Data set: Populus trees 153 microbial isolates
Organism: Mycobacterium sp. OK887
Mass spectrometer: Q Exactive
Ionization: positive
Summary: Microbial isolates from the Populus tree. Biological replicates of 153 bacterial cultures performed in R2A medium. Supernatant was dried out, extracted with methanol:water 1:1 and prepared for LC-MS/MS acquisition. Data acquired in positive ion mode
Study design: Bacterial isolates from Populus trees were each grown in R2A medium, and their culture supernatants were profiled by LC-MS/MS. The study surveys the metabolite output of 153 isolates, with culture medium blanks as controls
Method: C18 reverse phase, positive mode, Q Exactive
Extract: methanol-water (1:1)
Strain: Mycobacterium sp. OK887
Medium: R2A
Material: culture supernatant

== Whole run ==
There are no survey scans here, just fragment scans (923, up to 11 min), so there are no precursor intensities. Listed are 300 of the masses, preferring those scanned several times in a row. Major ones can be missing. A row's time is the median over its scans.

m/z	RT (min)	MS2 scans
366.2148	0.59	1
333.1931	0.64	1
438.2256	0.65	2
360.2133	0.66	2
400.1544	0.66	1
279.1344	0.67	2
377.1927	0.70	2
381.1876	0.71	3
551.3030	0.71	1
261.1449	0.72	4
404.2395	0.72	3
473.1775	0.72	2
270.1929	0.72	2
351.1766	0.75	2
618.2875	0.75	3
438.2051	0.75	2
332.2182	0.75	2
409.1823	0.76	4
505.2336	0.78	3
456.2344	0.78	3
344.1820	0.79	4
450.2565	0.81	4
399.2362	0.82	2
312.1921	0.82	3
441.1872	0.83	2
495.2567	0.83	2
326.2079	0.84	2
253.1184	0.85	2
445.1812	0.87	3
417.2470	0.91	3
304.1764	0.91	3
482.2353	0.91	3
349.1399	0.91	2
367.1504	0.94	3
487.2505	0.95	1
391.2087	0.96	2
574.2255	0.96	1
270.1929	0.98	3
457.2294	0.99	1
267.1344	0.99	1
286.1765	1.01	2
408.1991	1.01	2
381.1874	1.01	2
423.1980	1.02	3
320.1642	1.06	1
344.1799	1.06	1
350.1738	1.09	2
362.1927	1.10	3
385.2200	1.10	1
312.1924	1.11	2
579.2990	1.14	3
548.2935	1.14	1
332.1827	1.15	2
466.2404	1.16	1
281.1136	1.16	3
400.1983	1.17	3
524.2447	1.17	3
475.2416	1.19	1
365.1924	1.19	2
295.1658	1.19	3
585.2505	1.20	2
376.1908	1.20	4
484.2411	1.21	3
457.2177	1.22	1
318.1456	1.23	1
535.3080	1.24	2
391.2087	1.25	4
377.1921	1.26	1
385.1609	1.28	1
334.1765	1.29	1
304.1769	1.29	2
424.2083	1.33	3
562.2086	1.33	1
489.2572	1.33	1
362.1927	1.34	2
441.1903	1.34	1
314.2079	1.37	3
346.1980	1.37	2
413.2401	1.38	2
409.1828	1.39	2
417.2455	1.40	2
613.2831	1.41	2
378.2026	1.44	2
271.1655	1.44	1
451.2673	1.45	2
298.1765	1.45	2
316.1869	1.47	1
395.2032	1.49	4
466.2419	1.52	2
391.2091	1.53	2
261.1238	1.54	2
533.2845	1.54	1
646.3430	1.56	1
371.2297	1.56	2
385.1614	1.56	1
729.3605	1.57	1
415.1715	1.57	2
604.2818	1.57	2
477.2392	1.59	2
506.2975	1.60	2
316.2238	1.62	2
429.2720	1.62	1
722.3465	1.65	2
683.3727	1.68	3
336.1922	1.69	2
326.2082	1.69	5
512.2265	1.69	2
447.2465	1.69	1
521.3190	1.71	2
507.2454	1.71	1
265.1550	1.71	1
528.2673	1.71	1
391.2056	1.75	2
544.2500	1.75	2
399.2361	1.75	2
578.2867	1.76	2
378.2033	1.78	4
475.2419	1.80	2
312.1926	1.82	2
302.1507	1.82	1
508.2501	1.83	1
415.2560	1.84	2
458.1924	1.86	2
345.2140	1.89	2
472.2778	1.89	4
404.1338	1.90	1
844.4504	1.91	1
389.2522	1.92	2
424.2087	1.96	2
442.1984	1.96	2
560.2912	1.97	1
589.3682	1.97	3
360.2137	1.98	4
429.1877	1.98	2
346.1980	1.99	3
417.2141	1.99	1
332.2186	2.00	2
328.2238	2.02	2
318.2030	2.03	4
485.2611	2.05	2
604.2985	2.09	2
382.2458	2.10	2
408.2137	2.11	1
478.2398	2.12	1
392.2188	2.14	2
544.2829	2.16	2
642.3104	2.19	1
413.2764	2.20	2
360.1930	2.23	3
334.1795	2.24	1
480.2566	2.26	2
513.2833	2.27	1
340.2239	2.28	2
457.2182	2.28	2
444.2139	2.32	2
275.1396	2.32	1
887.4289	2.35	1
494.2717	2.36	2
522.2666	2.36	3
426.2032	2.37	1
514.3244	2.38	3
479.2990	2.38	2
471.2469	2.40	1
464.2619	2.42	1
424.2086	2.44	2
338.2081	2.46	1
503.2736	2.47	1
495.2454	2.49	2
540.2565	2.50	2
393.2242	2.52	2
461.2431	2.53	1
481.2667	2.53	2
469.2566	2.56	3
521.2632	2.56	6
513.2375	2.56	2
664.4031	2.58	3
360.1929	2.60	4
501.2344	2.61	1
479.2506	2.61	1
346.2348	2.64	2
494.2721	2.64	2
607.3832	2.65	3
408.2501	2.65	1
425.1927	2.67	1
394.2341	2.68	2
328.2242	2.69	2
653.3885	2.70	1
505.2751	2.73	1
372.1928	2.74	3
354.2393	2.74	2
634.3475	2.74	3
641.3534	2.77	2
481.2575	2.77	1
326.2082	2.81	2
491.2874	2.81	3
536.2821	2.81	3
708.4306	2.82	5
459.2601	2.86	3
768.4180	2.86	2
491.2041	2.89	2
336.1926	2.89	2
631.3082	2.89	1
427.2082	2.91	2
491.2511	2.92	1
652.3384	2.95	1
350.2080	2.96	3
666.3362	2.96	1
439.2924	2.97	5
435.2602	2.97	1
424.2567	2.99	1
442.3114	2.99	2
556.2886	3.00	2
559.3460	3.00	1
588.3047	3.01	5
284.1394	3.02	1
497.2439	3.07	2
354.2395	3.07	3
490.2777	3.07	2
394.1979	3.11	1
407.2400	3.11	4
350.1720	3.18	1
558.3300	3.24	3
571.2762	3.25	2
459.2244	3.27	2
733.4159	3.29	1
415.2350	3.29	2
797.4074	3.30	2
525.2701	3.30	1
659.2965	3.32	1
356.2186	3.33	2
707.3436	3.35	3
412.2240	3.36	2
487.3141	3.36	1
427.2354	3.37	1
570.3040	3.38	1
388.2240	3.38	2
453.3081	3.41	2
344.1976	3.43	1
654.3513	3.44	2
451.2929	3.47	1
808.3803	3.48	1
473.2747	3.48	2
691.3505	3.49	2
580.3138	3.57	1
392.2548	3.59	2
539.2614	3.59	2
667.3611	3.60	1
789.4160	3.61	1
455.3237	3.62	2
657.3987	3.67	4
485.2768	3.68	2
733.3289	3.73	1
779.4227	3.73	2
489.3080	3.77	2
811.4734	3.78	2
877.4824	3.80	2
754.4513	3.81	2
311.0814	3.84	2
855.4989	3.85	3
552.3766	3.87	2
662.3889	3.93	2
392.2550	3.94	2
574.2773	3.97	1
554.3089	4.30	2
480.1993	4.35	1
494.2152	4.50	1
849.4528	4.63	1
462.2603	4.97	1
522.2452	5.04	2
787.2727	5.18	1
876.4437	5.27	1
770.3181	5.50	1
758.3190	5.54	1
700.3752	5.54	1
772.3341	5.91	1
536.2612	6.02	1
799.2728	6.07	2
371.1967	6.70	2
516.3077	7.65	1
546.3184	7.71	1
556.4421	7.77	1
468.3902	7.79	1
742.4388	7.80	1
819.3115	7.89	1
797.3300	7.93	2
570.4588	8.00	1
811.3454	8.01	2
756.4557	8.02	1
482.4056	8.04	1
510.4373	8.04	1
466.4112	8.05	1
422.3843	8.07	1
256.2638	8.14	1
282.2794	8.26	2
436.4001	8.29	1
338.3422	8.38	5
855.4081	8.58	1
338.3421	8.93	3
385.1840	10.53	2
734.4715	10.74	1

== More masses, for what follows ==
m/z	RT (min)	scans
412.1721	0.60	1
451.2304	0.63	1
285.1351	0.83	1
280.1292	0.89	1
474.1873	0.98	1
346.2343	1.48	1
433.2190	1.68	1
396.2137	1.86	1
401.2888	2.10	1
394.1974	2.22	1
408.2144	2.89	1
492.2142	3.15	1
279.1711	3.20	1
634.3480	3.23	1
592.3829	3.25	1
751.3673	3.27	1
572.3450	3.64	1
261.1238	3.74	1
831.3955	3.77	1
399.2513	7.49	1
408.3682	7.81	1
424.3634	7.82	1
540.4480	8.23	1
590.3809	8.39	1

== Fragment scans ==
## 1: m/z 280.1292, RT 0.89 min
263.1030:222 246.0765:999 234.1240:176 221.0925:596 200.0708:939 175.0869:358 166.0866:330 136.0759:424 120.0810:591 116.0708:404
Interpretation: C13H17N3O4, [M+H]+: asparaginyl-phenylalanine or an isomer (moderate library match). NC(=O)CC(N)C(=O)NC(Cc1ccccc1)C(=O)O.
Peaks:
263.1030: C13H15N2O4+ (NH3 lost)
234.1240: C12H16N3O2+ (CH2O2 lost)
221.0925: C11H13N2O3+ (C2H5NO lost)
200.0708: C12H10NO2+
175.0869: C10H11N2O+ (C3H7NO3 lost)
166.0866: C9H12NO2+ (C4H6N2O2 lost)

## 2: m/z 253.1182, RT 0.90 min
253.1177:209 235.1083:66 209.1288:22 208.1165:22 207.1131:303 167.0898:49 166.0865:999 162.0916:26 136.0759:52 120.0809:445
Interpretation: Tentative: Ser-phe (C12H16N2O4, [M+H]+), NC(CO)C(=O)NC(Cc1ccccc1)C(=O)O, or a close isomer. Belongs to Carboxylic acids and derivatives.
Peaks:
253.1177: C12H17N2O4+ precursor
235.1083: C12H15N2O3+ (H2O lost)
207.1131: C11H15N2O2+ (CH2O2 lost)
166.0865: C9H12NO2+ (C3H5NO2 lost)
162.0916: C10H12NO+ (C2H5NO3 lost)

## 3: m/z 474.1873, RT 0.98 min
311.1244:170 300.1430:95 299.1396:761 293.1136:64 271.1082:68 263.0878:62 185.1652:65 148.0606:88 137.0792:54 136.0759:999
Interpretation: Tentatively Tyr-Tyr-Glu, NC(Cc1ccc(O)cc1)C(=O)NC(Cc1ccc(O)cc1)C(=O)NC(CCC(=O)O)C(=O)O or a related isomer (C23H27N3O8, [M+H]+). Class: Polypeptides.
Peaks:
311.1244: C14H19N2O6+ (C9H9NO2 lost)
299.1396: C17H19N2O3+ (C6H9NO5 lost)
293.1136: C14H17N2O5+ (C9H11NO3 lost)
271.1082: C15H15N2O3+
263.0878: C9H15N2O7+
185.1652: C10H21N2O+
148.0606: C5H10NO4+

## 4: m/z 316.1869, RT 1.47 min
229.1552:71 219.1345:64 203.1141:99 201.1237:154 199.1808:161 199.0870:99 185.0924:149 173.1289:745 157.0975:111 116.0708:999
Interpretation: Tentatively Leu-Ser-Pro, CC(C)CC(N)C(=O)NC(CO)C(=O)N1CCCC1C(=O)O or a related isomer (C14H25N3O5, [M+H]+). Class: Carboxylic acids and derivatives.
Peaks:
229.1552: C11H21N2O3+ (C3H5NO2 lost)
219.1345: C9H19N2O4+ (C5H7NO lost)
201.1237: C9H17N2O3+ (C5H9NO2 lost)
199.1808: C11H23N2O+ (C3H3NO4 lost)
199.0870: C12H11N2O+
185.0924: C8H13N2O3+ (C6H13NO2 lost)
173.1289: C8H17N2O2+ (C6H9NO3 lost)
157.0975: C7H13N2O2+ (C7H13NO3 lost)
116.0708: C5H10NO2+

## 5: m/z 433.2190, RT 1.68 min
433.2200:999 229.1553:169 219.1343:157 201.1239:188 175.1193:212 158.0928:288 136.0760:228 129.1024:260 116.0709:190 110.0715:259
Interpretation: Tentatively PyroGlu-Phe-Arg, NC(N)=NCCCC(NC(=O)C(Cc1ccccc1)NC(=O)C1CCC(=O)N1)C(=O)O or a related isomer (C20H28N6O5, [M+H]+).
Possible structures for C20H28N6O5 [M+H]+ (probability):
PyroGlu-Phe-Arg, NC(N)=NCCCC(NC(=O)C(Cc1ccccc1)NC(=O)C1CCC(=O)N1)C(=O)O: 0.29
not listed: 0.71
Peaks:
433.2200: C20H29N6O5+ precursor
229.1553: C11H21N2O3+
219.1343: C9H19N2O4+
201.1239: C9H17N2O3+
175.1193: C6H15N4O2+
158.0928: C6H12N3O2+
116.0709: C5H10NO2+
110.0715: C5H8N3+

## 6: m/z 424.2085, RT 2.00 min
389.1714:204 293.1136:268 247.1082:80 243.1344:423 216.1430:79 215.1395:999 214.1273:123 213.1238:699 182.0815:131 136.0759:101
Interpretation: Tentatively Ile-Tyr-Glu, CCC(C)C(N)C(=O)NC(Cc1ccc(O)cc1)C(=O)NC(CCC(=O)O)C(=O)O or a related isomer (C20H29N3O7, [M+H]+).
Peaks:
389.1714: C20H25N2O6+ (H2O + NH3 lost)
293.1136: C14H17N2O5+ (C6H13NO2 lost)
247.1082: C13H15N2O3+ (C7H15NO4 lost)
243.1344: C11H19N2O4+ (C9H11NO3 lost)
215.1395: C10H19N2O3+
213.1238: C10H17N2O3+
182.0815: C9H12NO3+

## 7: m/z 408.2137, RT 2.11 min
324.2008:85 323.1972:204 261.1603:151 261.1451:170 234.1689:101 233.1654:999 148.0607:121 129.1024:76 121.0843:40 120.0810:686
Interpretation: Tentatively Phe-Leu-Glu, CC(C)CC(NC(=O)C(N)Cc1ccccc1)C(=O)NC(CCC(=O)O)C(=O)O or a related isomer (C20H29N3O6, [M+H]+). Class: Polypeptides.
Possible structures for C20H29N3O6 [M+H]+ (probability):
Phe-Leu-Glu, CC(C)CC(NC(=O)C(N)Cc1ccccc1)C(=O)NC(CCC(=O)O)C(=O)O: 0.16
Phe-Ile-Glu, CCC(C)C(NC(=O)C(N)Cc1ccccc1)C(=O)NC(CCC(=O)O)C(=O)O: 0.11
Ile-Phe-Glu, CCC(C)C(N)C(=O)NC(Cc1ccccc1)C(=O)NC(CCC(=O)O)C(=O)O: 0.03
not listed: 0.70
Peaks:
323.1972: C17H27N2O4+ (C3H3NO2 lost)
261.1603: C15H21N2O2+ (C5H9NO4 lost)
261.1451: C11H21N2O5+ (C9H9NO lost)
233.1654: C14H21N2O+ (C6H9NO5 lost)
148.0607: C5H10NO4+

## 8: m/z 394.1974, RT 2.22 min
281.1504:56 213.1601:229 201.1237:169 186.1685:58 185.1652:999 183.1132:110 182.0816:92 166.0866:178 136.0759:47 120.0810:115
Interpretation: [M+H]+ of C19H27N3O6; probably Glu-Val-Phe, CC(C)C(NC(=O)C(N)CCC(=O)O)C(=O)NC(Cc1ccccc1)C(=O)O or a near isomer.
Possible structures for C19H27N3O6 [M+H]+ (probability):
Glu-Val-Phe, CC(C)C(NC(=O)C(N)CCC(=O)O)C(=O)NC(Cc1ccccc1)C(=O)O: 0.13
not listed: 0.87
Peaks:
281.1504: C14H21N2O4+ (C5H7NO2 lost)
213.1601: C11H21N2O2+ (C8H7NO4 lost)
201.1237: C9H17N2O3+ (C10H11NO3 lost)
185.1652: C10H21N2O+
183.1132: C9H15N2O2+
182.0816: C9H12NO3+
166.0866: C9H12NO2+

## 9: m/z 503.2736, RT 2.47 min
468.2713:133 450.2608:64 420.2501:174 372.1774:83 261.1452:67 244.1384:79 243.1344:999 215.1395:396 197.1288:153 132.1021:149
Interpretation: Tentatively CC(C)CC(N)C(=O)NC(CCC(=O)O)C(=O)NC(CCC(=O)O)C(=O)NC(CC(C)C)C(=O)O or a related isomer (C22H38N4O9, [M+H]+).
Possible structures for C22H38N4O9 [M+H]+ (probability):
CC(C)CC(N)C(=O)NC(CCC(=O)O)C(=O)NC(CCC(=O)O)C(=O)NC(CC(C)C)C(=O)O: 0.15
not listed: 0.85
Peaks:
372.1774: C16H26N3O7+ (C6H13NO2 lost)
261.1452: C11H21N2O5+
243.1344: C11H19N2O4+
215.1395: C10H19N2O3+
197.1288: C10H17N2O2+
132.1021: C6H14NO2+

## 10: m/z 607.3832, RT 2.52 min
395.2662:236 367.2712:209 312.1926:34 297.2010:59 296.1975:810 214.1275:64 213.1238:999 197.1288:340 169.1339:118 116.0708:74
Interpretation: Tentatively CC(C)C(NC(=O)C1CCCN1)C(=O)NC(C(=O)NC(C(=O)N1CCCC1C(=O)N1CCCC1C(=O)O)C(C)C)C(C)C or a related isomer (C30H50N6O7, [M+H]+). Class: Polypeptides.
Peaks:
395.2662: C20H35N4O4+
367.2712: C19H35N4O3+
296.1975: C15H26N3O3+
213.1238: C10H17N2O3+
197.1288: C10H17N2O2+
169.1339: C9H17N2O+
116.0708: C5H10NO2+

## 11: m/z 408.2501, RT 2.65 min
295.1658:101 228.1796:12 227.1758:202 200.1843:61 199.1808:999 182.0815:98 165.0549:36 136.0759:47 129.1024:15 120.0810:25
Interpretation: Tentatively Ile-Leu-Tyr, CCC(C)C(N)C(=O)NC(CC(C)C)C(=O)NC(Cc1ccc(O)cc1)C(=O)O or a related isomer (C21H33N3O5, [M+H]+).
Peaks:
295.1658: C15H23N2O4+ (C6H11NO lost)
227.1758: C12H23N2O2+ (C9H11NO3 lost)
199.1808: C11H23N2O+
182.0815: C9H12NO3+

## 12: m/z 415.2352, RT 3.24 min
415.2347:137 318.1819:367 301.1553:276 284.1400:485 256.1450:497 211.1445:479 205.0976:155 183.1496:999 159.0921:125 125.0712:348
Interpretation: Tentatively CCC(C)C(NC(=O)C(Cc1c[nH]c2ccccc12)NC(=O)C1CCCN1)C(=O)O or a related isomer (C22H30N4O4, [M+H]+). Class: Carboxylic acids and derivatives.
Peaks:
415.2347: C22H31N4O4+ precursor
318.1819: C17H24N3O3+ (C5H7NO lost)
301.1553: C17H21N2O3+ (C5H10N2O lost)
284.1400: C16H18N3O2+ (C6H13NO2 lost)
256.1450: C15H18N3O+ (C7H13NO3 lost)
211.1445: C11H19N2O2+
205.0976: C11H13N2O2+
183.1496: C10H19N2O+
159.0921: C10H11N2+
125.0712: C6H9N2O+

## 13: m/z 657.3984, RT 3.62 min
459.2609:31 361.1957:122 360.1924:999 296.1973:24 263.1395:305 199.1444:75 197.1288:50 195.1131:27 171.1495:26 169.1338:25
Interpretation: [M+H]+ of C34H52N6O7; probably CC(C)C(N)C(=O)NC(C(=O)NC(C(=O)N1CCCC1C(=O)N1CCCC1C(=O)NC(Cc1ccccc1)C(=O)O)C(C)C)C(C)C or a near isomer. Class: Polypeptides.
Peaks:
360.1924: C19H26N3O4+
263.1395: C14H19N2O3+
199.1444: C10H19N2O2+
197.1288: C10H17N2O2+

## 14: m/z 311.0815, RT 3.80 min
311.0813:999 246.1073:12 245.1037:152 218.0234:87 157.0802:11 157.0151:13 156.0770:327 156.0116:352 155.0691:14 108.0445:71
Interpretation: Putatively Sulfadimethoxine (C12H14N4O4S, [M+H]+): c1cc(S(=O)(=O)Nc2cc(OC)nc(OC)n2)ccc1N.
Peaks:
311.0813: C12H15N4O4S+ precursor
245.1037: C12H13N4O2+ (H2O2S lost)
218.0234: C6H8N3O4S+ (C6H7N lost)
156.0770: C6H10N3O2+ (C6H5NO2S lost)
156.0116: C6H6NO2S+ (C6H9N3O2 lost)
108.0445: C6H6NO+

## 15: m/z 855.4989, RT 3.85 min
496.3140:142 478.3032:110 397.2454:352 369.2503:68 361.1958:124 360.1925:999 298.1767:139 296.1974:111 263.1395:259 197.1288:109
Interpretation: Tentatively CC(C)C(NC(=O)C(NC(=O)C1CCCN1C(=O)C(N)C(C)O)C(C)C)C(=O)NC(C(=O)N1CCCC1C(=O)N1CCCC1C(=O)NC(Cc1ccccc1)C(=O)O)C(C)C or a related isomer (C43H66N8O10, [M+H]+). Class: Polypeptides.
Peaks:
296.1974: C15H26N3O3+
263.1395: C14H19N2O3+
197.1288: C10H17N2O2+

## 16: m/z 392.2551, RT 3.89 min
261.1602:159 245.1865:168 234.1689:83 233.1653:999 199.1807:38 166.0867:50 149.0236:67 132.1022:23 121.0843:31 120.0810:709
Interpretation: Tentatively Phe-Leu-Leu, CC(C)CC(NC(=O)C(CC(C)C)NC(=O)C(N)Cc1ccccc1)C(=O)O or a related isomer (C21H33N3O4, [M+H]+). Class: Polypeptides.
Possible structures for C21H33N3O4 [M+H]+ (probability):
Phe-Leu-Leu, CC(C)CC(NC(=O)C(CC(C)C)NC(=O)C(N)Cc1ccccc1)C(=O)O: 0.34
Phe-Leu-Ile, CCC(C)C(NC(=O)C(CC(C)C)NC(=O)C(N)Cc1ccccc1)C(=O)O: 0.14
Phe-Ile-Leu, CCC(C)C(NC(=O)C(N)Cc1ccccc1)C(=O)NC(CC(C)C)C(=O)O: 0.08
Phe-Ile-Ile, CCC(C)C(NC(=O)C(NC(=O)C(N)Cc1ccccc1)C(C)CC)C(=O)O: 0.05
not listed: 0.39
Peaks:
261.1602: C15H21N2O2+ (C6H13NO2 lost)
245.1865: C12H25N2O3+ (C9H9NO lost)
233.1653: C14H21N2O+ (C7H13NO3 lost)
166.0867: C9H12NO2+
149.0236: C8H5O3+

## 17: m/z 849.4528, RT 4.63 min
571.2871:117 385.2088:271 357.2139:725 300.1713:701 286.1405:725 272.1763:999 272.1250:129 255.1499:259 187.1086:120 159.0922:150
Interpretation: Tentatively CCC(C)C(NC(=O)C(N)Cc1c[nH]c2ccccc12)C(=O)NC(CC(C)C)C(=O)NCC(=O)NC(CC(=O)O)C(=O)NC(C(=O)NC(Cc1ccccc1)C(=O)O)C(C)C or a related isomer (C43H60N8O10, [M+H]+). Class: Polypeptides.
Peaks:
571.2871: C28H39N6O7+
300.1713: C17H22N3O2+
272.1763: C16H22N3O+
255.1499: C16H19N2O+
187.1086: C8H15N2O3+
159.0922: C10H11N2+

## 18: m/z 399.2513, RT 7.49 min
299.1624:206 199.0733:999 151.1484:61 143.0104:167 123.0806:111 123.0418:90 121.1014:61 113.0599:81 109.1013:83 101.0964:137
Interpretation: [M+H]+ of C18H39O7P, probably Tri(butoxyethyl)phosphate, CCCCOCCOP(=O)(OCCOCCCC)OCCOCCCC. Class: Organic phosphoric acids and derivatives.
Possible structures for C18H39O7P [M+H]+ (probability):
Tri(butoxyethyl)phosphate, CCCCOCCOP(=O)(OCCOCCCC)OCCOCCCC: 0.89
not listed: 0.11
Peaks:
299.1624: C12H28O6P+ (C6H12O lost)
199.0733: C6H16O5P+
151.1484: C11H19+
143.0104: C2H8O5P+
123.0806: C8H11O+
121.1014: C9H13+
113.0599: C6H9O2+
109.1013: C8H13+
101.0964: C6H13O+

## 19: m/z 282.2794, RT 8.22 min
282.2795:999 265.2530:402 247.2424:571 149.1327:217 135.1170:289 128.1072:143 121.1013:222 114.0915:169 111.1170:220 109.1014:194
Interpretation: Tentatively the lipid FA 18:1 amide (C18H35NO, [M+H]+).
Peaks:
282.2795: C18H36NO+ precursor
265.2530: C18H33O+ (NH3 lost)
247.2424: C18H31+ (H2O + NH3 lost)
149.1327: C11H17+
135.1170: C10H15+
128.1072: C7H14NO+ (C11H22 lost)
121.1013: C9H13+
114.0915: C6H12NO+ (C12H24 lost)
111.1170: C8H15+ (C10H21NO lost)
109.1014: C8H13+ (C10H23NO lost)

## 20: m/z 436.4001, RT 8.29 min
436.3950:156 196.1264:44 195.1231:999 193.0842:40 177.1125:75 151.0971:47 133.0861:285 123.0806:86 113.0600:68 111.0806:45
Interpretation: Tentatively 2-[2-[2-(2-hexadecoxyethoxy)ethoxy]ethoxy]ethanol, CCCCCCCCCCCCCCCCOCCOCCOCCOCCO or a related isomer (C24H50O5, [M+NH4]+). Class: Organooxygen compounds.
Peaks:
436.3950: C24H54NO5+ precursor
195.1231: C8H19O5+
151.0971: C6H15O4+
123.0806: C8H11O+
113.0600: C6H9O2+
111.0806: C7H11O+

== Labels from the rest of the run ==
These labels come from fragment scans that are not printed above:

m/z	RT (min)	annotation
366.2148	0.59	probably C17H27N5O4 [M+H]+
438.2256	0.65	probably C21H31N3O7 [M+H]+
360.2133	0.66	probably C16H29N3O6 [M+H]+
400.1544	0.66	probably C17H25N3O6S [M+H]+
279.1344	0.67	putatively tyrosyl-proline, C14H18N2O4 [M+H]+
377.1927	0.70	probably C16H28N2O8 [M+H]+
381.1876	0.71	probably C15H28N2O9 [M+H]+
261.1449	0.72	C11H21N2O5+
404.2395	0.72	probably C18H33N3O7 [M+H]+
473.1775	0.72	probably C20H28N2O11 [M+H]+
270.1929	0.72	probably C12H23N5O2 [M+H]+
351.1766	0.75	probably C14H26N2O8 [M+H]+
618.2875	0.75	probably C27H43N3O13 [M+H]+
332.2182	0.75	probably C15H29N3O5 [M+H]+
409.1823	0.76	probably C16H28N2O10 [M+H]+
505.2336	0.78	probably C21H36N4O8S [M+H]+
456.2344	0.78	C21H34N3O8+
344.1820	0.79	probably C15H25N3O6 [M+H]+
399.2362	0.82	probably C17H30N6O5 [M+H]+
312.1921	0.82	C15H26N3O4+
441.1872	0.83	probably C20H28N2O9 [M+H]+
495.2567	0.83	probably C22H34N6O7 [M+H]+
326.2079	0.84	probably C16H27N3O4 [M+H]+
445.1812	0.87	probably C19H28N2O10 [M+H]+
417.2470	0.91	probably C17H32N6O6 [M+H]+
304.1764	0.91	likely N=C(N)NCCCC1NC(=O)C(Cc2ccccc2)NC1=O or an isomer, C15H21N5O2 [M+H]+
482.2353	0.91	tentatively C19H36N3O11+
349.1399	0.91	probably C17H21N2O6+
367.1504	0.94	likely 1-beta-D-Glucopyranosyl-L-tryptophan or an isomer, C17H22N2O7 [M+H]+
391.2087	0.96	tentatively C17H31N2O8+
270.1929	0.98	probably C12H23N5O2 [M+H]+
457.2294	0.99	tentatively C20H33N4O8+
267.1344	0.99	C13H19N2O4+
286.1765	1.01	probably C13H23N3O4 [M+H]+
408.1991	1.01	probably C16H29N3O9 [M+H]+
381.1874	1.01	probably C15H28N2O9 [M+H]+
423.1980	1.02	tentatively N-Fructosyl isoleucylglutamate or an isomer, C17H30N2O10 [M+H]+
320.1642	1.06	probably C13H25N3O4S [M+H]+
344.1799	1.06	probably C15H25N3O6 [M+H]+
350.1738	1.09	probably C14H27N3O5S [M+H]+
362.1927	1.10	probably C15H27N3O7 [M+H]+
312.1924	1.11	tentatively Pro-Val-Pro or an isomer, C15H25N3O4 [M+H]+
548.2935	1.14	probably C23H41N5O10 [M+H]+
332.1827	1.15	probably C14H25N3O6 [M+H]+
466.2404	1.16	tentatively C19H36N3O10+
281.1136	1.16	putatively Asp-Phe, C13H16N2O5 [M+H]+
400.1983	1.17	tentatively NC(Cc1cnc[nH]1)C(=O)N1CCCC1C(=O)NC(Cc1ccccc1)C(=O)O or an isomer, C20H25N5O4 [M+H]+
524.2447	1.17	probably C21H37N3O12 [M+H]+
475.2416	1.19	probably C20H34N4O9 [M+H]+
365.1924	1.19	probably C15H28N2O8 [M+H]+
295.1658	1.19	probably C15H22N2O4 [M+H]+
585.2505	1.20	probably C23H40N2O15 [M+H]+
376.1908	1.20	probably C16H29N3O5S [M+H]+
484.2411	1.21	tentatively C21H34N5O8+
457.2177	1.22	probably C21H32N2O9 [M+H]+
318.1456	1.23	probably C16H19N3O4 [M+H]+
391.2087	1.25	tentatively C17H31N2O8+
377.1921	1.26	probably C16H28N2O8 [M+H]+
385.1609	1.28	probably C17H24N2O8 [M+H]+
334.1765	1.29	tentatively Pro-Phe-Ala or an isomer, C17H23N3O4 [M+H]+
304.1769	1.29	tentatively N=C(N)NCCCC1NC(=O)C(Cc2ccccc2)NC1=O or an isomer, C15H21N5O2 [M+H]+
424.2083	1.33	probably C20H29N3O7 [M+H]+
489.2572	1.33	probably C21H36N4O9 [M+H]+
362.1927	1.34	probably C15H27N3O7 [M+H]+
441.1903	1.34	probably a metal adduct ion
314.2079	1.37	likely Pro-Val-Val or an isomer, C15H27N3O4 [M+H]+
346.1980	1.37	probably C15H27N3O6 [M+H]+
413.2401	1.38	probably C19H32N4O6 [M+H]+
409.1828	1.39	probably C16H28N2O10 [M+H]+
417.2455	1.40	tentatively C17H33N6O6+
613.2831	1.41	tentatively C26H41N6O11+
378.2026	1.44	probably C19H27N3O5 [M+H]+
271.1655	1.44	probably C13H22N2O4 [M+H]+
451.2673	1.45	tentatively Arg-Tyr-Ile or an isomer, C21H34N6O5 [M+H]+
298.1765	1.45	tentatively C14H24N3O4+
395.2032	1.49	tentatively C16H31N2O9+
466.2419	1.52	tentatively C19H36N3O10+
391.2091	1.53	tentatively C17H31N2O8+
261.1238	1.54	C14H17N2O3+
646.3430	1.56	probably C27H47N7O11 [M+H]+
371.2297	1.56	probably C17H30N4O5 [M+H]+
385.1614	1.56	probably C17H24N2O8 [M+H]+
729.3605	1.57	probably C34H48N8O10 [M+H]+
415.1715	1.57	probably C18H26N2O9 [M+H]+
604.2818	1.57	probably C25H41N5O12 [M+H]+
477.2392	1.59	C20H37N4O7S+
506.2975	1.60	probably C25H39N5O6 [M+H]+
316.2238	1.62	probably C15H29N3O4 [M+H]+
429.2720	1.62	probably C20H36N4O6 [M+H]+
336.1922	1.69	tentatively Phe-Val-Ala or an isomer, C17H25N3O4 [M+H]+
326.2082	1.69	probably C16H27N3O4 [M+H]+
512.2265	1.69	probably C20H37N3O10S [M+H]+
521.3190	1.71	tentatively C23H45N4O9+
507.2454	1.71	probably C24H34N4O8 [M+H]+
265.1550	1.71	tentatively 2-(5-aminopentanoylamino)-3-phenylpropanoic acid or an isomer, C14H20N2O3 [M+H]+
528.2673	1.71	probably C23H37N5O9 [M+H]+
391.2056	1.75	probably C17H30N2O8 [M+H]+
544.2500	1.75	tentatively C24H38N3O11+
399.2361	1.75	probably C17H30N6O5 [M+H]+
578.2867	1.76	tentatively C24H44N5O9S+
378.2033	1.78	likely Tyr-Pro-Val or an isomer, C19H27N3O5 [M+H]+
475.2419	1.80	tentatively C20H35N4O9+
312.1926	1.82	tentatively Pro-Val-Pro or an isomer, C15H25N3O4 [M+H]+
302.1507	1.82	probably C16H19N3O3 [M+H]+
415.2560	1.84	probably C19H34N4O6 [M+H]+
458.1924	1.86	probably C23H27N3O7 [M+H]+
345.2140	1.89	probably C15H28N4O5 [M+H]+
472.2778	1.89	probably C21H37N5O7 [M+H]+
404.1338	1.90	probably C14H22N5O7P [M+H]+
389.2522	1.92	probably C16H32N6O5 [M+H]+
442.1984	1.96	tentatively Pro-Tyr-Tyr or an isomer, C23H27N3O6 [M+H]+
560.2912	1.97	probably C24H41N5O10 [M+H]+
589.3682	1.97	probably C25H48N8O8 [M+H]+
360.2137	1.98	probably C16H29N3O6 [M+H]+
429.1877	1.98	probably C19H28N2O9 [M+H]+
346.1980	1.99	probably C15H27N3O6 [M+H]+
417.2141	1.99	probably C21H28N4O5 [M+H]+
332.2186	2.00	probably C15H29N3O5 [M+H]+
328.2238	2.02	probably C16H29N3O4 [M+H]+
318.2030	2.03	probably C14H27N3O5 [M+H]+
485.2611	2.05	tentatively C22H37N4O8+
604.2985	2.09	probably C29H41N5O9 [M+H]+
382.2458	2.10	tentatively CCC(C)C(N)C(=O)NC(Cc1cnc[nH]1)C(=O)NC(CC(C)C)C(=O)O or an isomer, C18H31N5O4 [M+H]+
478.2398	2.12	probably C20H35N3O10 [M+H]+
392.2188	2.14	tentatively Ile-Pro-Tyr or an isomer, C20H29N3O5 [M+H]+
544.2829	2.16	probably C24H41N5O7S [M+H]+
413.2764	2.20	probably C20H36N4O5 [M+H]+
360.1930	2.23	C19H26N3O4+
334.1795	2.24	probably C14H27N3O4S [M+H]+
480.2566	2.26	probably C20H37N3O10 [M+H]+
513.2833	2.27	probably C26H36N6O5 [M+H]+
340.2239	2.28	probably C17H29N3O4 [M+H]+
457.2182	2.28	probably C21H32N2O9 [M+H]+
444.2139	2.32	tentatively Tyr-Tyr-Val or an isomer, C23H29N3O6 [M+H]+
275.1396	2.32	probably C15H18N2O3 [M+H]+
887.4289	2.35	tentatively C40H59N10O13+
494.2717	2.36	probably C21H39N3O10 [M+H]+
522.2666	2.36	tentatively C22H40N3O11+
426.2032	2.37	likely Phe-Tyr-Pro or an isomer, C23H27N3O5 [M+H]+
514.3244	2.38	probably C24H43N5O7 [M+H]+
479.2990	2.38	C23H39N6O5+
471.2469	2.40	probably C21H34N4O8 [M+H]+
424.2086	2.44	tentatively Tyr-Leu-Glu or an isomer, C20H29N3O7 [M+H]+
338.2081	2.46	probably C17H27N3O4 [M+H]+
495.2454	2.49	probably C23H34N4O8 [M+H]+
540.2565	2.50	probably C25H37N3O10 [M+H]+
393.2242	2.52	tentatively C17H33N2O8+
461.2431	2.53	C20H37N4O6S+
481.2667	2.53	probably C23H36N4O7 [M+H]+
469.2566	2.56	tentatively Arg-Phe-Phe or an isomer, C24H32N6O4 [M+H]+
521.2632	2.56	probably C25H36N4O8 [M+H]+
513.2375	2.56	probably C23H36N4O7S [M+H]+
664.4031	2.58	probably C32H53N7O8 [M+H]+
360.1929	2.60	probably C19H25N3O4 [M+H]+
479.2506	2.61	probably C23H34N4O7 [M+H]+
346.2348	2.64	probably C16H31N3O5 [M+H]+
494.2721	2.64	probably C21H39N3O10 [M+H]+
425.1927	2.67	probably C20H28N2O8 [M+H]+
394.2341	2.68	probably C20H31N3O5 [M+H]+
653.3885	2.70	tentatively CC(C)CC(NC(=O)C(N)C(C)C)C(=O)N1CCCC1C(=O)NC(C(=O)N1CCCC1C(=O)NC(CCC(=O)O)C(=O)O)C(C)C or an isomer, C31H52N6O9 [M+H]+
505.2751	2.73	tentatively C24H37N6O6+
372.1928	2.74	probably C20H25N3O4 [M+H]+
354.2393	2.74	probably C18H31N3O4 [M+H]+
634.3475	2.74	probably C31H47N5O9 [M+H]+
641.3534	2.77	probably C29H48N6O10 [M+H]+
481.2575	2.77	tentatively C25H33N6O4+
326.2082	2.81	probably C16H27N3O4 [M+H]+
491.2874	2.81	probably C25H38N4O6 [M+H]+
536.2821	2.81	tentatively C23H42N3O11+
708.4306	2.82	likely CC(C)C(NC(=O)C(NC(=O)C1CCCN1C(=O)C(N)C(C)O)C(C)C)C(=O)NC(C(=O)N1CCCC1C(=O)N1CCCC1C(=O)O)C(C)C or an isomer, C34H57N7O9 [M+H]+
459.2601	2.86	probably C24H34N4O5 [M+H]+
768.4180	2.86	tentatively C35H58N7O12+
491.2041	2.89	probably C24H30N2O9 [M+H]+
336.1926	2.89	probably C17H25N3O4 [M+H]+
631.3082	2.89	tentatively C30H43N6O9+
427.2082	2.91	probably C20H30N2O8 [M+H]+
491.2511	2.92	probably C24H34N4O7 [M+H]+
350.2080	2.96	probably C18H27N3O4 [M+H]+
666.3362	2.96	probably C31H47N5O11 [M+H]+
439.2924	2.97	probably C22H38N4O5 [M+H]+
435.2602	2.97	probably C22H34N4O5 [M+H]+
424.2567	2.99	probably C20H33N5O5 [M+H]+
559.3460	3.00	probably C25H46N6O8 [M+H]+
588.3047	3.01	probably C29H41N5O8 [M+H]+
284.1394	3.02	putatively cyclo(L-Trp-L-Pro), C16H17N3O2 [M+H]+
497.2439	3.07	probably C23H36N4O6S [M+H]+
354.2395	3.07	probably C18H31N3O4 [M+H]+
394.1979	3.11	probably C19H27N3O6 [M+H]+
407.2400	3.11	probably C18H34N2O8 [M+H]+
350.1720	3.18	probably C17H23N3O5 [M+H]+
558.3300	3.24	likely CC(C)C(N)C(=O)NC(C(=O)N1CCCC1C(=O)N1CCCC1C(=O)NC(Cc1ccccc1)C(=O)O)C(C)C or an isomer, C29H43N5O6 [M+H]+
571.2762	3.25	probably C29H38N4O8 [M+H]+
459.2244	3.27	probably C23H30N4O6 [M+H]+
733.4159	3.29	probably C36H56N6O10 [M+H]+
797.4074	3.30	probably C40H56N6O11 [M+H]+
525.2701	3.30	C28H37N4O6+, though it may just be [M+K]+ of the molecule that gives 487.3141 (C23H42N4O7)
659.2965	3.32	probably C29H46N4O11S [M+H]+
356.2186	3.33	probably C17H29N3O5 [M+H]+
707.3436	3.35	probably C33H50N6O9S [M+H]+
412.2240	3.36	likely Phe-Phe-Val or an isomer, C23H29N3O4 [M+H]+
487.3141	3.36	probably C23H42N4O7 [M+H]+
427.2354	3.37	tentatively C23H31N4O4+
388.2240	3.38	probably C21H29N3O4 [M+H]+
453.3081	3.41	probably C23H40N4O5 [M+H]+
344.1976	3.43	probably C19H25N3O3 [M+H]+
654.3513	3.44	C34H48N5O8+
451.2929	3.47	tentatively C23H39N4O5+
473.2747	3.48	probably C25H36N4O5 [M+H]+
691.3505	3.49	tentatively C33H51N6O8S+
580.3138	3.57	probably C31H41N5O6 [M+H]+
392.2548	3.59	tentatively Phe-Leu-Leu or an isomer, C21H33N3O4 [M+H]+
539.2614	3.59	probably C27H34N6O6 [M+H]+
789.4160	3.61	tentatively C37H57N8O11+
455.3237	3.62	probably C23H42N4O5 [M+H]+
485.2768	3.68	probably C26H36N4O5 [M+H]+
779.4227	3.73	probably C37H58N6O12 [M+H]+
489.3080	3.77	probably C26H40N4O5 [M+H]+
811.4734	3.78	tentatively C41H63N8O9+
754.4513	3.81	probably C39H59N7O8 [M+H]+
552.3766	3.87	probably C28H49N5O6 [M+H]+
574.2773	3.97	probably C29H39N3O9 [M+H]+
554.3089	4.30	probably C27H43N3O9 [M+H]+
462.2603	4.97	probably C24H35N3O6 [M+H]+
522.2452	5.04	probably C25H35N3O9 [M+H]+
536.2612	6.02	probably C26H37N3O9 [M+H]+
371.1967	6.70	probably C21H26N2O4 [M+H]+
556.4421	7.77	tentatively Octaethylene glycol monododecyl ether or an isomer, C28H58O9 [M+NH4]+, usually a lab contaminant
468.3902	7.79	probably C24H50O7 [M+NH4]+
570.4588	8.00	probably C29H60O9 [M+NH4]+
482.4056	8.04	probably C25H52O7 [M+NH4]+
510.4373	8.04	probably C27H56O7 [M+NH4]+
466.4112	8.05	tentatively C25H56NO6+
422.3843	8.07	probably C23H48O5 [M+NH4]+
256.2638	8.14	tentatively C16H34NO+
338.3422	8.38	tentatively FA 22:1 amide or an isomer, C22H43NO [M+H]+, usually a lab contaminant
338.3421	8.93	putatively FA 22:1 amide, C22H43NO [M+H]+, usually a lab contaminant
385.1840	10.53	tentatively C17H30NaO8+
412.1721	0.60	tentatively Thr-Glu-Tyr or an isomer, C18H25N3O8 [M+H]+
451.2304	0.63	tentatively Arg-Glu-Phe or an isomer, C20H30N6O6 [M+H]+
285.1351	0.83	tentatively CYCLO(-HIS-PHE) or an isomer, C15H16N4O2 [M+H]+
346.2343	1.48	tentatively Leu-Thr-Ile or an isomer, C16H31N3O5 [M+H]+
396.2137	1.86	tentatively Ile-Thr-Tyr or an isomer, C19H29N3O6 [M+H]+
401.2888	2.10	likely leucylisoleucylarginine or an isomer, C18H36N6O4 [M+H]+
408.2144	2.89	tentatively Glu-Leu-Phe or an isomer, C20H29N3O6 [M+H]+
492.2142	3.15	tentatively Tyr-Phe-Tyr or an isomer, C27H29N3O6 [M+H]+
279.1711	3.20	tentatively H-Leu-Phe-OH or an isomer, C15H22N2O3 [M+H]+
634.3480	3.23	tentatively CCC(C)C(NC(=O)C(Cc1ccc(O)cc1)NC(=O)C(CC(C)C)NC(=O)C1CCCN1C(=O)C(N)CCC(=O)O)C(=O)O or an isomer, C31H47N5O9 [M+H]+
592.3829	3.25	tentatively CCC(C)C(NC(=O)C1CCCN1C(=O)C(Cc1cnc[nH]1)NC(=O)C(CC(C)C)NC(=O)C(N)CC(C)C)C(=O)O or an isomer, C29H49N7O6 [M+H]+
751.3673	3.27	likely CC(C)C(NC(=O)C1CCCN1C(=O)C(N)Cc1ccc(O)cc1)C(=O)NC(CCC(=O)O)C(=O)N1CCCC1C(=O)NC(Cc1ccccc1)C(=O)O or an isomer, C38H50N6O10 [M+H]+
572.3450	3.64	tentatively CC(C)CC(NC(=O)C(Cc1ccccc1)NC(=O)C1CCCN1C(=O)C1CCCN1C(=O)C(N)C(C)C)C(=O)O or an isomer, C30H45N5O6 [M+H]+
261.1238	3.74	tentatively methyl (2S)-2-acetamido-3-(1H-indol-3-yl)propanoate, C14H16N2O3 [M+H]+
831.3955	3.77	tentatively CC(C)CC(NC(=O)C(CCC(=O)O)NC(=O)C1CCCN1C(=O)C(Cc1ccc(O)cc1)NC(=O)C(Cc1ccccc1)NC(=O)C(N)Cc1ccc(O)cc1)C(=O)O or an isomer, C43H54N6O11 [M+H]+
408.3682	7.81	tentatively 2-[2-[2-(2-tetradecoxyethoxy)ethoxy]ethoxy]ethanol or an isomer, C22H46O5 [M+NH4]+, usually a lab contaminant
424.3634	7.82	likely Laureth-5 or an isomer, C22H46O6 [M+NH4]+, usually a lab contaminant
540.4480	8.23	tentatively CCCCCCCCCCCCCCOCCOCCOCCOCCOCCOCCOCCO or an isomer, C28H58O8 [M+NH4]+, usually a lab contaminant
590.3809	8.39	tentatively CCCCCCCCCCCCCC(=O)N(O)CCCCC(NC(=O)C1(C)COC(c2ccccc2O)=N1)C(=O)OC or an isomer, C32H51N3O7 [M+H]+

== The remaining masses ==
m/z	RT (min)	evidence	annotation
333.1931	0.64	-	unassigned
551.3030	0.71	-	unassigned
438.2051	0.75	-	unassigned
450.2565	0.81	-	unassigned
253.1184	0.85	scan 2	tentatively Ser-phe or an isomer, C12H16N2O4 [M+H]+
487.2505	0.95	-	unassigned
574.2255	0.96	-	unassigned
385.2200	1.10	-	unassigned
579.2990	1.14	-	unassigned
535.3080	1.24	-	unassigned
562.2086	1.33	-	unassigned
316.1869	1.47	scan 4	tentatively Leu-Ser-Pro or an isomer, C14H25N3O5 [M+H]+
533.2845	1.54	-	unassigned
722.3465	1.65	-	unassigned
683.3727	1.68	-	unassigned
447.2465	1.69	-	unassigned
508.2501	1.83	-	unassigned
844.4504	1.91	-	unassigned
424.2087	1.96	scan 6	tentatively Ile-Tyr-Glu or an isomer, C20H29N3O7 [M+H]+
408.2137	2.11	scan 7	tentatively Phe-Leu-Glu or an isomer, C20H29N3O6 [M+H]+
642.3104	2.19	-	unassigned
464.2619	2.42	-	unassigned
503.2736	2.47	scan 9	tentatively CC(C)CC(N)C(=O)NC(CCC(=O)O)C(=O)NC(CCC(=O)O)C(=O)NC(CC(C)C)C(=O)O or an isomer, C22H38N4O9 [M+H]+
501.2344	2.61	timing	probably [M+Na]+ of the molecule that gives 479.2506 (C23H34N4O7)
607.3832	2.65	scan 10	tentatively CC(C)C(NC(=O)C1CCCN1)C(=O)NC(C(=O)NC(C(=O)N1CCCC1C(=O)N1CCCC1C(=O)O)C(C)C)C(C)C or an isomer, C30H50N6O7 [M+H]+
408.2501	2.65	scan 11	tentatively Ile-Leu-Tyr or an isomer, C21H33N3O5 [M+H]+
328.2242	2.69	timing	probably [M+H-H2O]+ of the molecule that gives 346.2348 (C16H31N3O5)
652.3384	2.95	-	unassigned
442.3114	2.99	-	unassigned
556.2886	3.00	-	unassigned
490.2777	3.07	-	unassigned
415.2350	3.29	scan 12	tentatively CCC(C)C(NC(=O)C(Cc1c[nH]c2ccccc12)NC(=O)C1CCCN1)C(=O)O or an isomer, C22H30N4O4 [M+H]+
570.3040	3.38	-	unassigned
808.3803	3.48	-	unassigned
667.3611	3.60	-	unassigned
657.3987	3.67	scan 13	likely CC(C)C(N)C(=O)NC(C(=O)NC(C(=O)N1CCCC1C(=O)N1CCCC1C(=O)NC(Cc1ccccc1)C(=O)O)C(C)C)C(C)C or an isomer, C34H52N6O7 [M+H]+
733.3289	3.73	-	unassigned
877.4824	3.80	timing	probably [M+Na]+ of the molecule that gives 855.4989 (C43H66N8O10)
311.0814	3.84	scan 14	putatively Sulfadimethoxine, C12H14N4O4S [M+H]+, often an added standard
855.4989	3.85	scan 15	tentatively CC(C)C(NC(=O)C(NC(=O)C1CCCN1C(=O)C(N)C(C)O)C(C)C)C(=O)NC(C(=O)N1CCCC1C(=O)N1CCCC1C(=O)NC(Cc1ccccc1)C(=O)O)C(C)C or an isomer, C43H66N8O10 [M+H]+
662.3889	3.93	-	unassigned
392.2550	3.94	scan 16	tentatively Phe-Leu-Leu or an isomer, C21H33N3O4 [M+H]+
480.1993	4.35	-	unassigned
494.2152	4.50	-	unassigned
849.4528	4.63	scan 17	tentatively CCC(C)C(NC(=O)C(N)Cc1c[nH]c2ccccc12)C(=O)NC(CC(C)C)C(=O)NCC(=O)NC(CC(=O)O)C(=O)NC(C(=O)NC(Cc1ccccc1)C(=O)O)C(C)C or an isomer, C43H60N8O10 [M+H]+
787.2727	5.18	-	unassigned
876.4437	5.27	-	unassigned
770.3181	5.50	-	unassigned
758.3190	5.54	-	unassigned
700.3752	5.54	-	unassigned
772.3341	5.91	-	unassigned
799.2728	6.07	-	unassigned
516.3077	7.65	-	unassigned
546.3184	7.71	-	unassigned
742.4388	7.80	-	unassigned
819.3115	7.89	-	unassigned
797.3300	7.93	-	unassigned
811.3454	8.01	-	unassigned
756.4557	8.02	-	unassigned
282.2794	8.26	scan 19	tentatively FA 18:1 amide, C18H35NO [M+H]+, usually a lab contaminant
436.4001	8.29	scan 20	tentatively 2-[2-[2-(2-hexadecoxyethoxy)ethoxy]ethoxy]ethanol or an isomer, C24H50O5 [M+NH4]+, usually a lab contaminant
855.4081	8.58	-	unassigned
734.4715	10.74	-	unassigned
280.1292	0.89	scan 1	tentatively asparaginyl-phenylalanine or an isomer, C13H17N3O4 [M+H]+
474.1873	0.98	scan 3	tentatively Tyr-Tyr-Glu or an isomer, C23H27N3O8 [M+H]+
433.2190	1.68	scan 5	tentatively PyroGlu-Phe-Arg or an isomer, C20H28N6O5 [M+H]+
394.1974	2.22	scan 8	likely Glu-Val-Phe or an isomer, C19H27N3O6 [M+H]+
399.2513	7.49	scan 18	likely Tri(butoxyethyl)phosphate, C18H39O7P [M+H]+, usually a lab contaminant

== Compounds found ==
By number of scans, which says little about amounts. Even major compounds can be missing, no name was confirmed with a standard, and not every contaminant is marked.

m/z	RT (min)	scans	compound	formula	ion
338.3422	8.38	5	tentatively FA 22:1 amide or an isomer, usually a lab contaminant	C22H43NO	[M+H]+
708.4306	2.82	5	likely CC(C)C(NC(=O)C(NC(=O)C1CCCN1C(=O)C(N)C(C)O)C(C)C)C(=O)NC(C(=O)N1CCCC1C(=O)N1CCCC1C(=O)O)C(C)C or an isomer	C34H57N7O9	[M+H]+
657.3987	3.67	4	likely CC(C)C(N)C(=O)NC(C(=O)NC(C(=O)N1CCCC1C(=O)N1CCCC1C(=O)NC(Cc1ccccc1)C(=O)O)C(C)C)C(C)C or an isomer	C34H52N6O7	[M+H]+
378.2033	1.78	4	likely Tyr-Pro-Val or an isomer	C19H27N3O5	[M+H]+
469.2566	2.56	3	tentatively Arg-Phe-Phe or an isomer	C24H32N6O4	[M+H]+
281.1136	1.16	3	putatively Asp-Phe	C13H16N2O5	[M+H]+
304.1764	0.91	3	likely N=C(N)NCCCC1NC(=O)C(Cc2ccccc2)NC1=O or an isomer	C15H21N5O2	[M+H]+
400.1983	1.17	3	tentatively NC(Cc1cnc[nH]1)C(=O)N1CCCC1C(=O)NC(Cc1ccccc1)C(=O)O or an isomer	C20H25N5O4	[M+H]+
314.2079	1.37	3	likely Pro-Val-Val or an isomer	C15H27N3O4	[M+H]+
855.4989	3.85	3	tentatively CC(C)C(NC(=O)C(NC(=O)C1CCCN1C(=O)C(N)C(C)O)C(C)C)C(=O)NC(C(=O)N1CCCC1C(=O)N1CCCC1C(=O)NC(Cc1ccccc1)C(=O)O)C(C)C or an isomer	C43H66N8O10	[M+H]+
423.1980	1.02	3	tentatively N-Fructosyl isoleucylglutamate or an isomer	C17H30N2O10	[M+H]+
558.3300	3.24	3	likely CC(C)C(N)C(=O)NC(C(=O)N1CCCC1C(=O)N1CCCC1C(=O)NC(Cc1ccccc1)C(=O)O)C(C)C or an isomer	C29H43N5O6	[M+H]+
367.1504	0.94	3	likely 1-beta-D-Glucopyranosyl-L-tryptophan or an isomer	C17H22N2O7	[M+H]+
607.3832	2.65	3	tentatively CC(C)C(NC(=O)C1CCCN1)C(=O)NC(C(=O)NC(C(=O)N1CCCC1C(=O)N1CCCC1C(=O)O)C(C)C)C(C)C or an isomer	C30H50N6O7	[M+H]+
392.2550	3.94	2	tentatively Phe-Leu-Leu or an isomer	C21H33N3O4	[M+H]+
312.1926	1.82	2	tentatively Pro-Val-Pro or an isomer	C15H25N3O4	[M+H]+
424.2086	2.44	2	tentatively Tyr-Leu-Glu or an isomer	C20H29N3O7	[M+H]+
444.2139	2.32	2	tentatively Tyr-Tyr-Val or an isomer	C23H29N3O6	[M+H]+
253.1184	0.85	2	tentatively Ser-phe or an isomer	C12H16N2O4	[M+H]+
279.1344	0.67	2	putatively tyrosyl-proline	C14H18N2O4	[M+H]+
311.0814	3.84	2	putatively Sulfadimethoxine, often an added standard	C12H14N4O4S	[M+H]+
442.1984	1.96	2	tentatively Pro-Tyr-Tyr or an isomer	C23H27N3O6	[M+H]+
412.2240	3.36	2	likely Phe-Phe-Val or an isomer	C23H29N3O4	[M+H]+
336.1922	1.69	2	tentatively Phe-Val-Ala or an isomer	C17H25N3O4	[M+H]+
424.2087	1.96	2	tentatively Ile-Tyr-Glu or an isomer	C20H29N3O7	[M+H]+
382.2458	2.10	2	tentatively CCC(C)C(N)C(=O)NC(Cc1cnc[nH]1)C(=O)NC(CC(C)C)C(=O)O or an isomer	C18H31N5O4	[M+H]+
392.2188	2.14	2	tentatively Ile-Pro-Tyr or an isomer	C20H29N3O5	[M+H]+
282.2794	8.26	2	tentatively FA 18:1 amide, usually a lab contaminant	C18H35NO	[M+H]+
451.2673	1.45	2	tentatively Arg-Tyr-Ile or an isomer	C21H34N6O5	[M+H]+
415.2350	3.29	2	tentatively CCC(C)C(NC(=O)C(Cc1c[nH]c2ccccc12)NC(=O)C1CCCN1)C(=O)O or an isomer	C22H30N4O4	[M+H]+
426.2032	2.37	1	likely Phe-Tyr-Pro or an isomer	C23H27N3O5	[M+H]+
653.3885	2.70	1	tentatively CC(C)CC(NC(=O)C(N)C(C)C)C(=O)N1CCCC1C(=O)NC(C(=O)N1CCCC1C(=O)NC(CCC(=O)O)C(=O)O)C(C)C or an isomer	C31H52N6O9	[M+H]+
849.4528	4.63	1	tentatively CCC(C)C(NC(=O)C(N)Cc1c[nH]c2ccccc12)C(=O)NC(CC(C)C)C(=O)NCC(=O)NC(CC(=O)O)C(=O)NC(C(=O)NC(Cc1ccccc1)C(=O)O)C(C)C or an isomer	C43H60N8O10	[M+H]+
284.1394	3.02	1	putatively cyclo(L-Trp-L-Pro)	C16H17N3O2	[M+H]+
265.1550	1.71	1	tentatively 2-(5-aminopentanoylamino)-3-phenylpropanoic acid or an isomer	C14H20N2O3	[M+H]+
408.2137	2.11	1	tentatively Phe-Leu-Glu or an isomer	C20H29N3O6	[M+H]+
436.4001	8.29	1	tentatively 2-[2-[2-(2-hexadecoxyethoxy)ethoxy]ethoxy]ethanol or an isomer, usually a lab contaminant	C24H50O5	[M+NH4]+
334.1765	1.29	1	tentatively Pro-Phe-Ala or an isomer	C17H23N3O4	[M+H]+
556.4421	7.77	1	tentatively Octaethylene glycol monododecyl ether or an isomer, usually a lab contaminant	C28H58O9	[M+NH4]+
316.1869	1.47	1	tentatively Leu-Ser-Pro or an isomer	C14H25N3O5	[M+H]+
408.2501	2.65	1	tentatively Ile-Leu-Tyr or an isomer	C21H33N3O5	[M+H]+
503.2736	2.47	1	tentatively CC(C)CC(N)C(=O)NC(CCC(=O)O)C(=O)NC(CCC(=O)O)C(=O)NC(CC(C)C)C(=O)O or an isomer	C22H38N4O9	[M+H]+
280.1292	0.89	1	tentatively asparaginyl-phenylalanine or an isomer	C13H17N3O4	[M+H]+
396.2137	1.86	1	tentatively Ile-Thr-Tyr or an isomer	C19H29N3O6	[M+H]+
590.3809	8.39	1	tentatively CCCCCCCCCCCCCC(=O)N(O)CCCCC(NC(=O)C1(C)COC(c2ccccc2O)=N1)C(=O)OC or an isomer	C32H51N3O7	[M+H]+
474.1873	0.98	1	tentatively Tyr-Tyr-Glu or an isomer	C23H27N3O8	[M+H]+
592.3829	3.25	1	tentatively CCC(C)C(NC(=O)C1CCCN1C(=O)C(Cc1cnc[nH]1)NC(=O)C(CC(C)C)NC(=O)C(N)CC(C)C)C(=O)O or an isomer	C29H49N7O6	[M+H]+
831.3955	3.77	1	tentatively CC(C)CC(NC(=O)C(CCC(=O)O)NC(=O)C1CCCN1C(=O)C(Cc1ccc(O)cc1)NC(=O)C(Cc1ccccc1)NC(=O)C(N)Cc1ccc(O)cc1)C(=O)O or an isomer	C43H54N6O11	[M+H]+
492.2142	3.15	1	tentatively Tyr-Phe-Tyr or an isomer	C27H29N3O6	[M+H]+
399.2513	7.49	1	likely Tri(butoxyethyl)phosphate, usually a lab contaminant	C18H39O7P	[M+H]+
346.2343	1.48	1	tentatively Leu-Thr-Ile or an isomer	C16H31N3O5	[M+H]+
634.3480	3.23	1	tentatively CCC(C)C(NC(=O)C(Cc1ccc(O)cc1)NC(=O)C(CC(C)C)NC(=O)C1CCCN1C(=O)C(N)CCC(=O)O)C(=O)O or an isomer	C31H47N5O9	[M+H]+
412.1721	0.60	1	tentatively Thr-Glu-Tyr or an isomer	C18H25N3O8	[M+H]+
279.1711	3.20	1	tentatively H-Leu-Phe-OH or an isomer	C15H22N2O3	[M+H]+
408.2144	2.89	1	tentatively Glu-Leu-Phe or an isomer	C20H29N3O6	[M+H]+
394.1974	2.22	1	likely Glu-Val-Phe or an isomer	C19H27N3O6	[M+H]+
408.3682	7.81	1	tentatively 2-[2-[2-(2-tetradecoxyethoxy)ethoxy]ethoxy]ethanol or an isomer, usually a lab contaminant	C22H46O5	[M+NH4]+
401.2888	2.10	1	likely leucylisoleucylarginine or an isomer	C18H36N6O4	[M+H]+
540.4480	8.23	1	tentatively CCCCCCCCCCCCCCOCCOCCOCCOCCOCCOCCOCCO or an isomer, usually a lab contaminant	C28H58O8	[M+NH4]+
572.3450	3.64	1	tentatively CC(C)CC(NC(=O)C(Cc1ccccc1)NC(=O)C1CCCN1C(=O)C1CCCN1C(=O)C(N)C(C)C)C(=O)O or an isomer	C30H45N5O6	[M+H]+
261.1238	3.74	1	tentatively methyl (2S)-2-acetamido-3-(1H-indol-3-yl)propanoate	C14H16N2O3	[M+H]+
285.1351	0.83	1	tentatively CYCLO(-HIS-PHE) or an isomer	C15H16N4O2	[M+H]+
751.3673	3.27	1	likely CC(C)C(NC(=O)C1CCCN1C(=O)C(N)Cc1ccc(O)cc1)C(=O)NC(CCC(=O)O)C(=O)N1CCCC1C(=O)NC(Cc1ccccc1)C(=O)O or an isomer	C38H50N6O10	[M+H]+
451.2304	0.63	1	tentatively Arg-Glu-Phe or an isomer	C20H30N6O6	[M+H]+
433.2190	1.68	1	tentatively PyroGlu-Phe-Arg or an isomer	C20H28N6O5	[M+H]+
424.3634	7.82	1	likely Laureth-5 or an isomer, usually a lab contaminant	C22H46O6	[M+NH4]+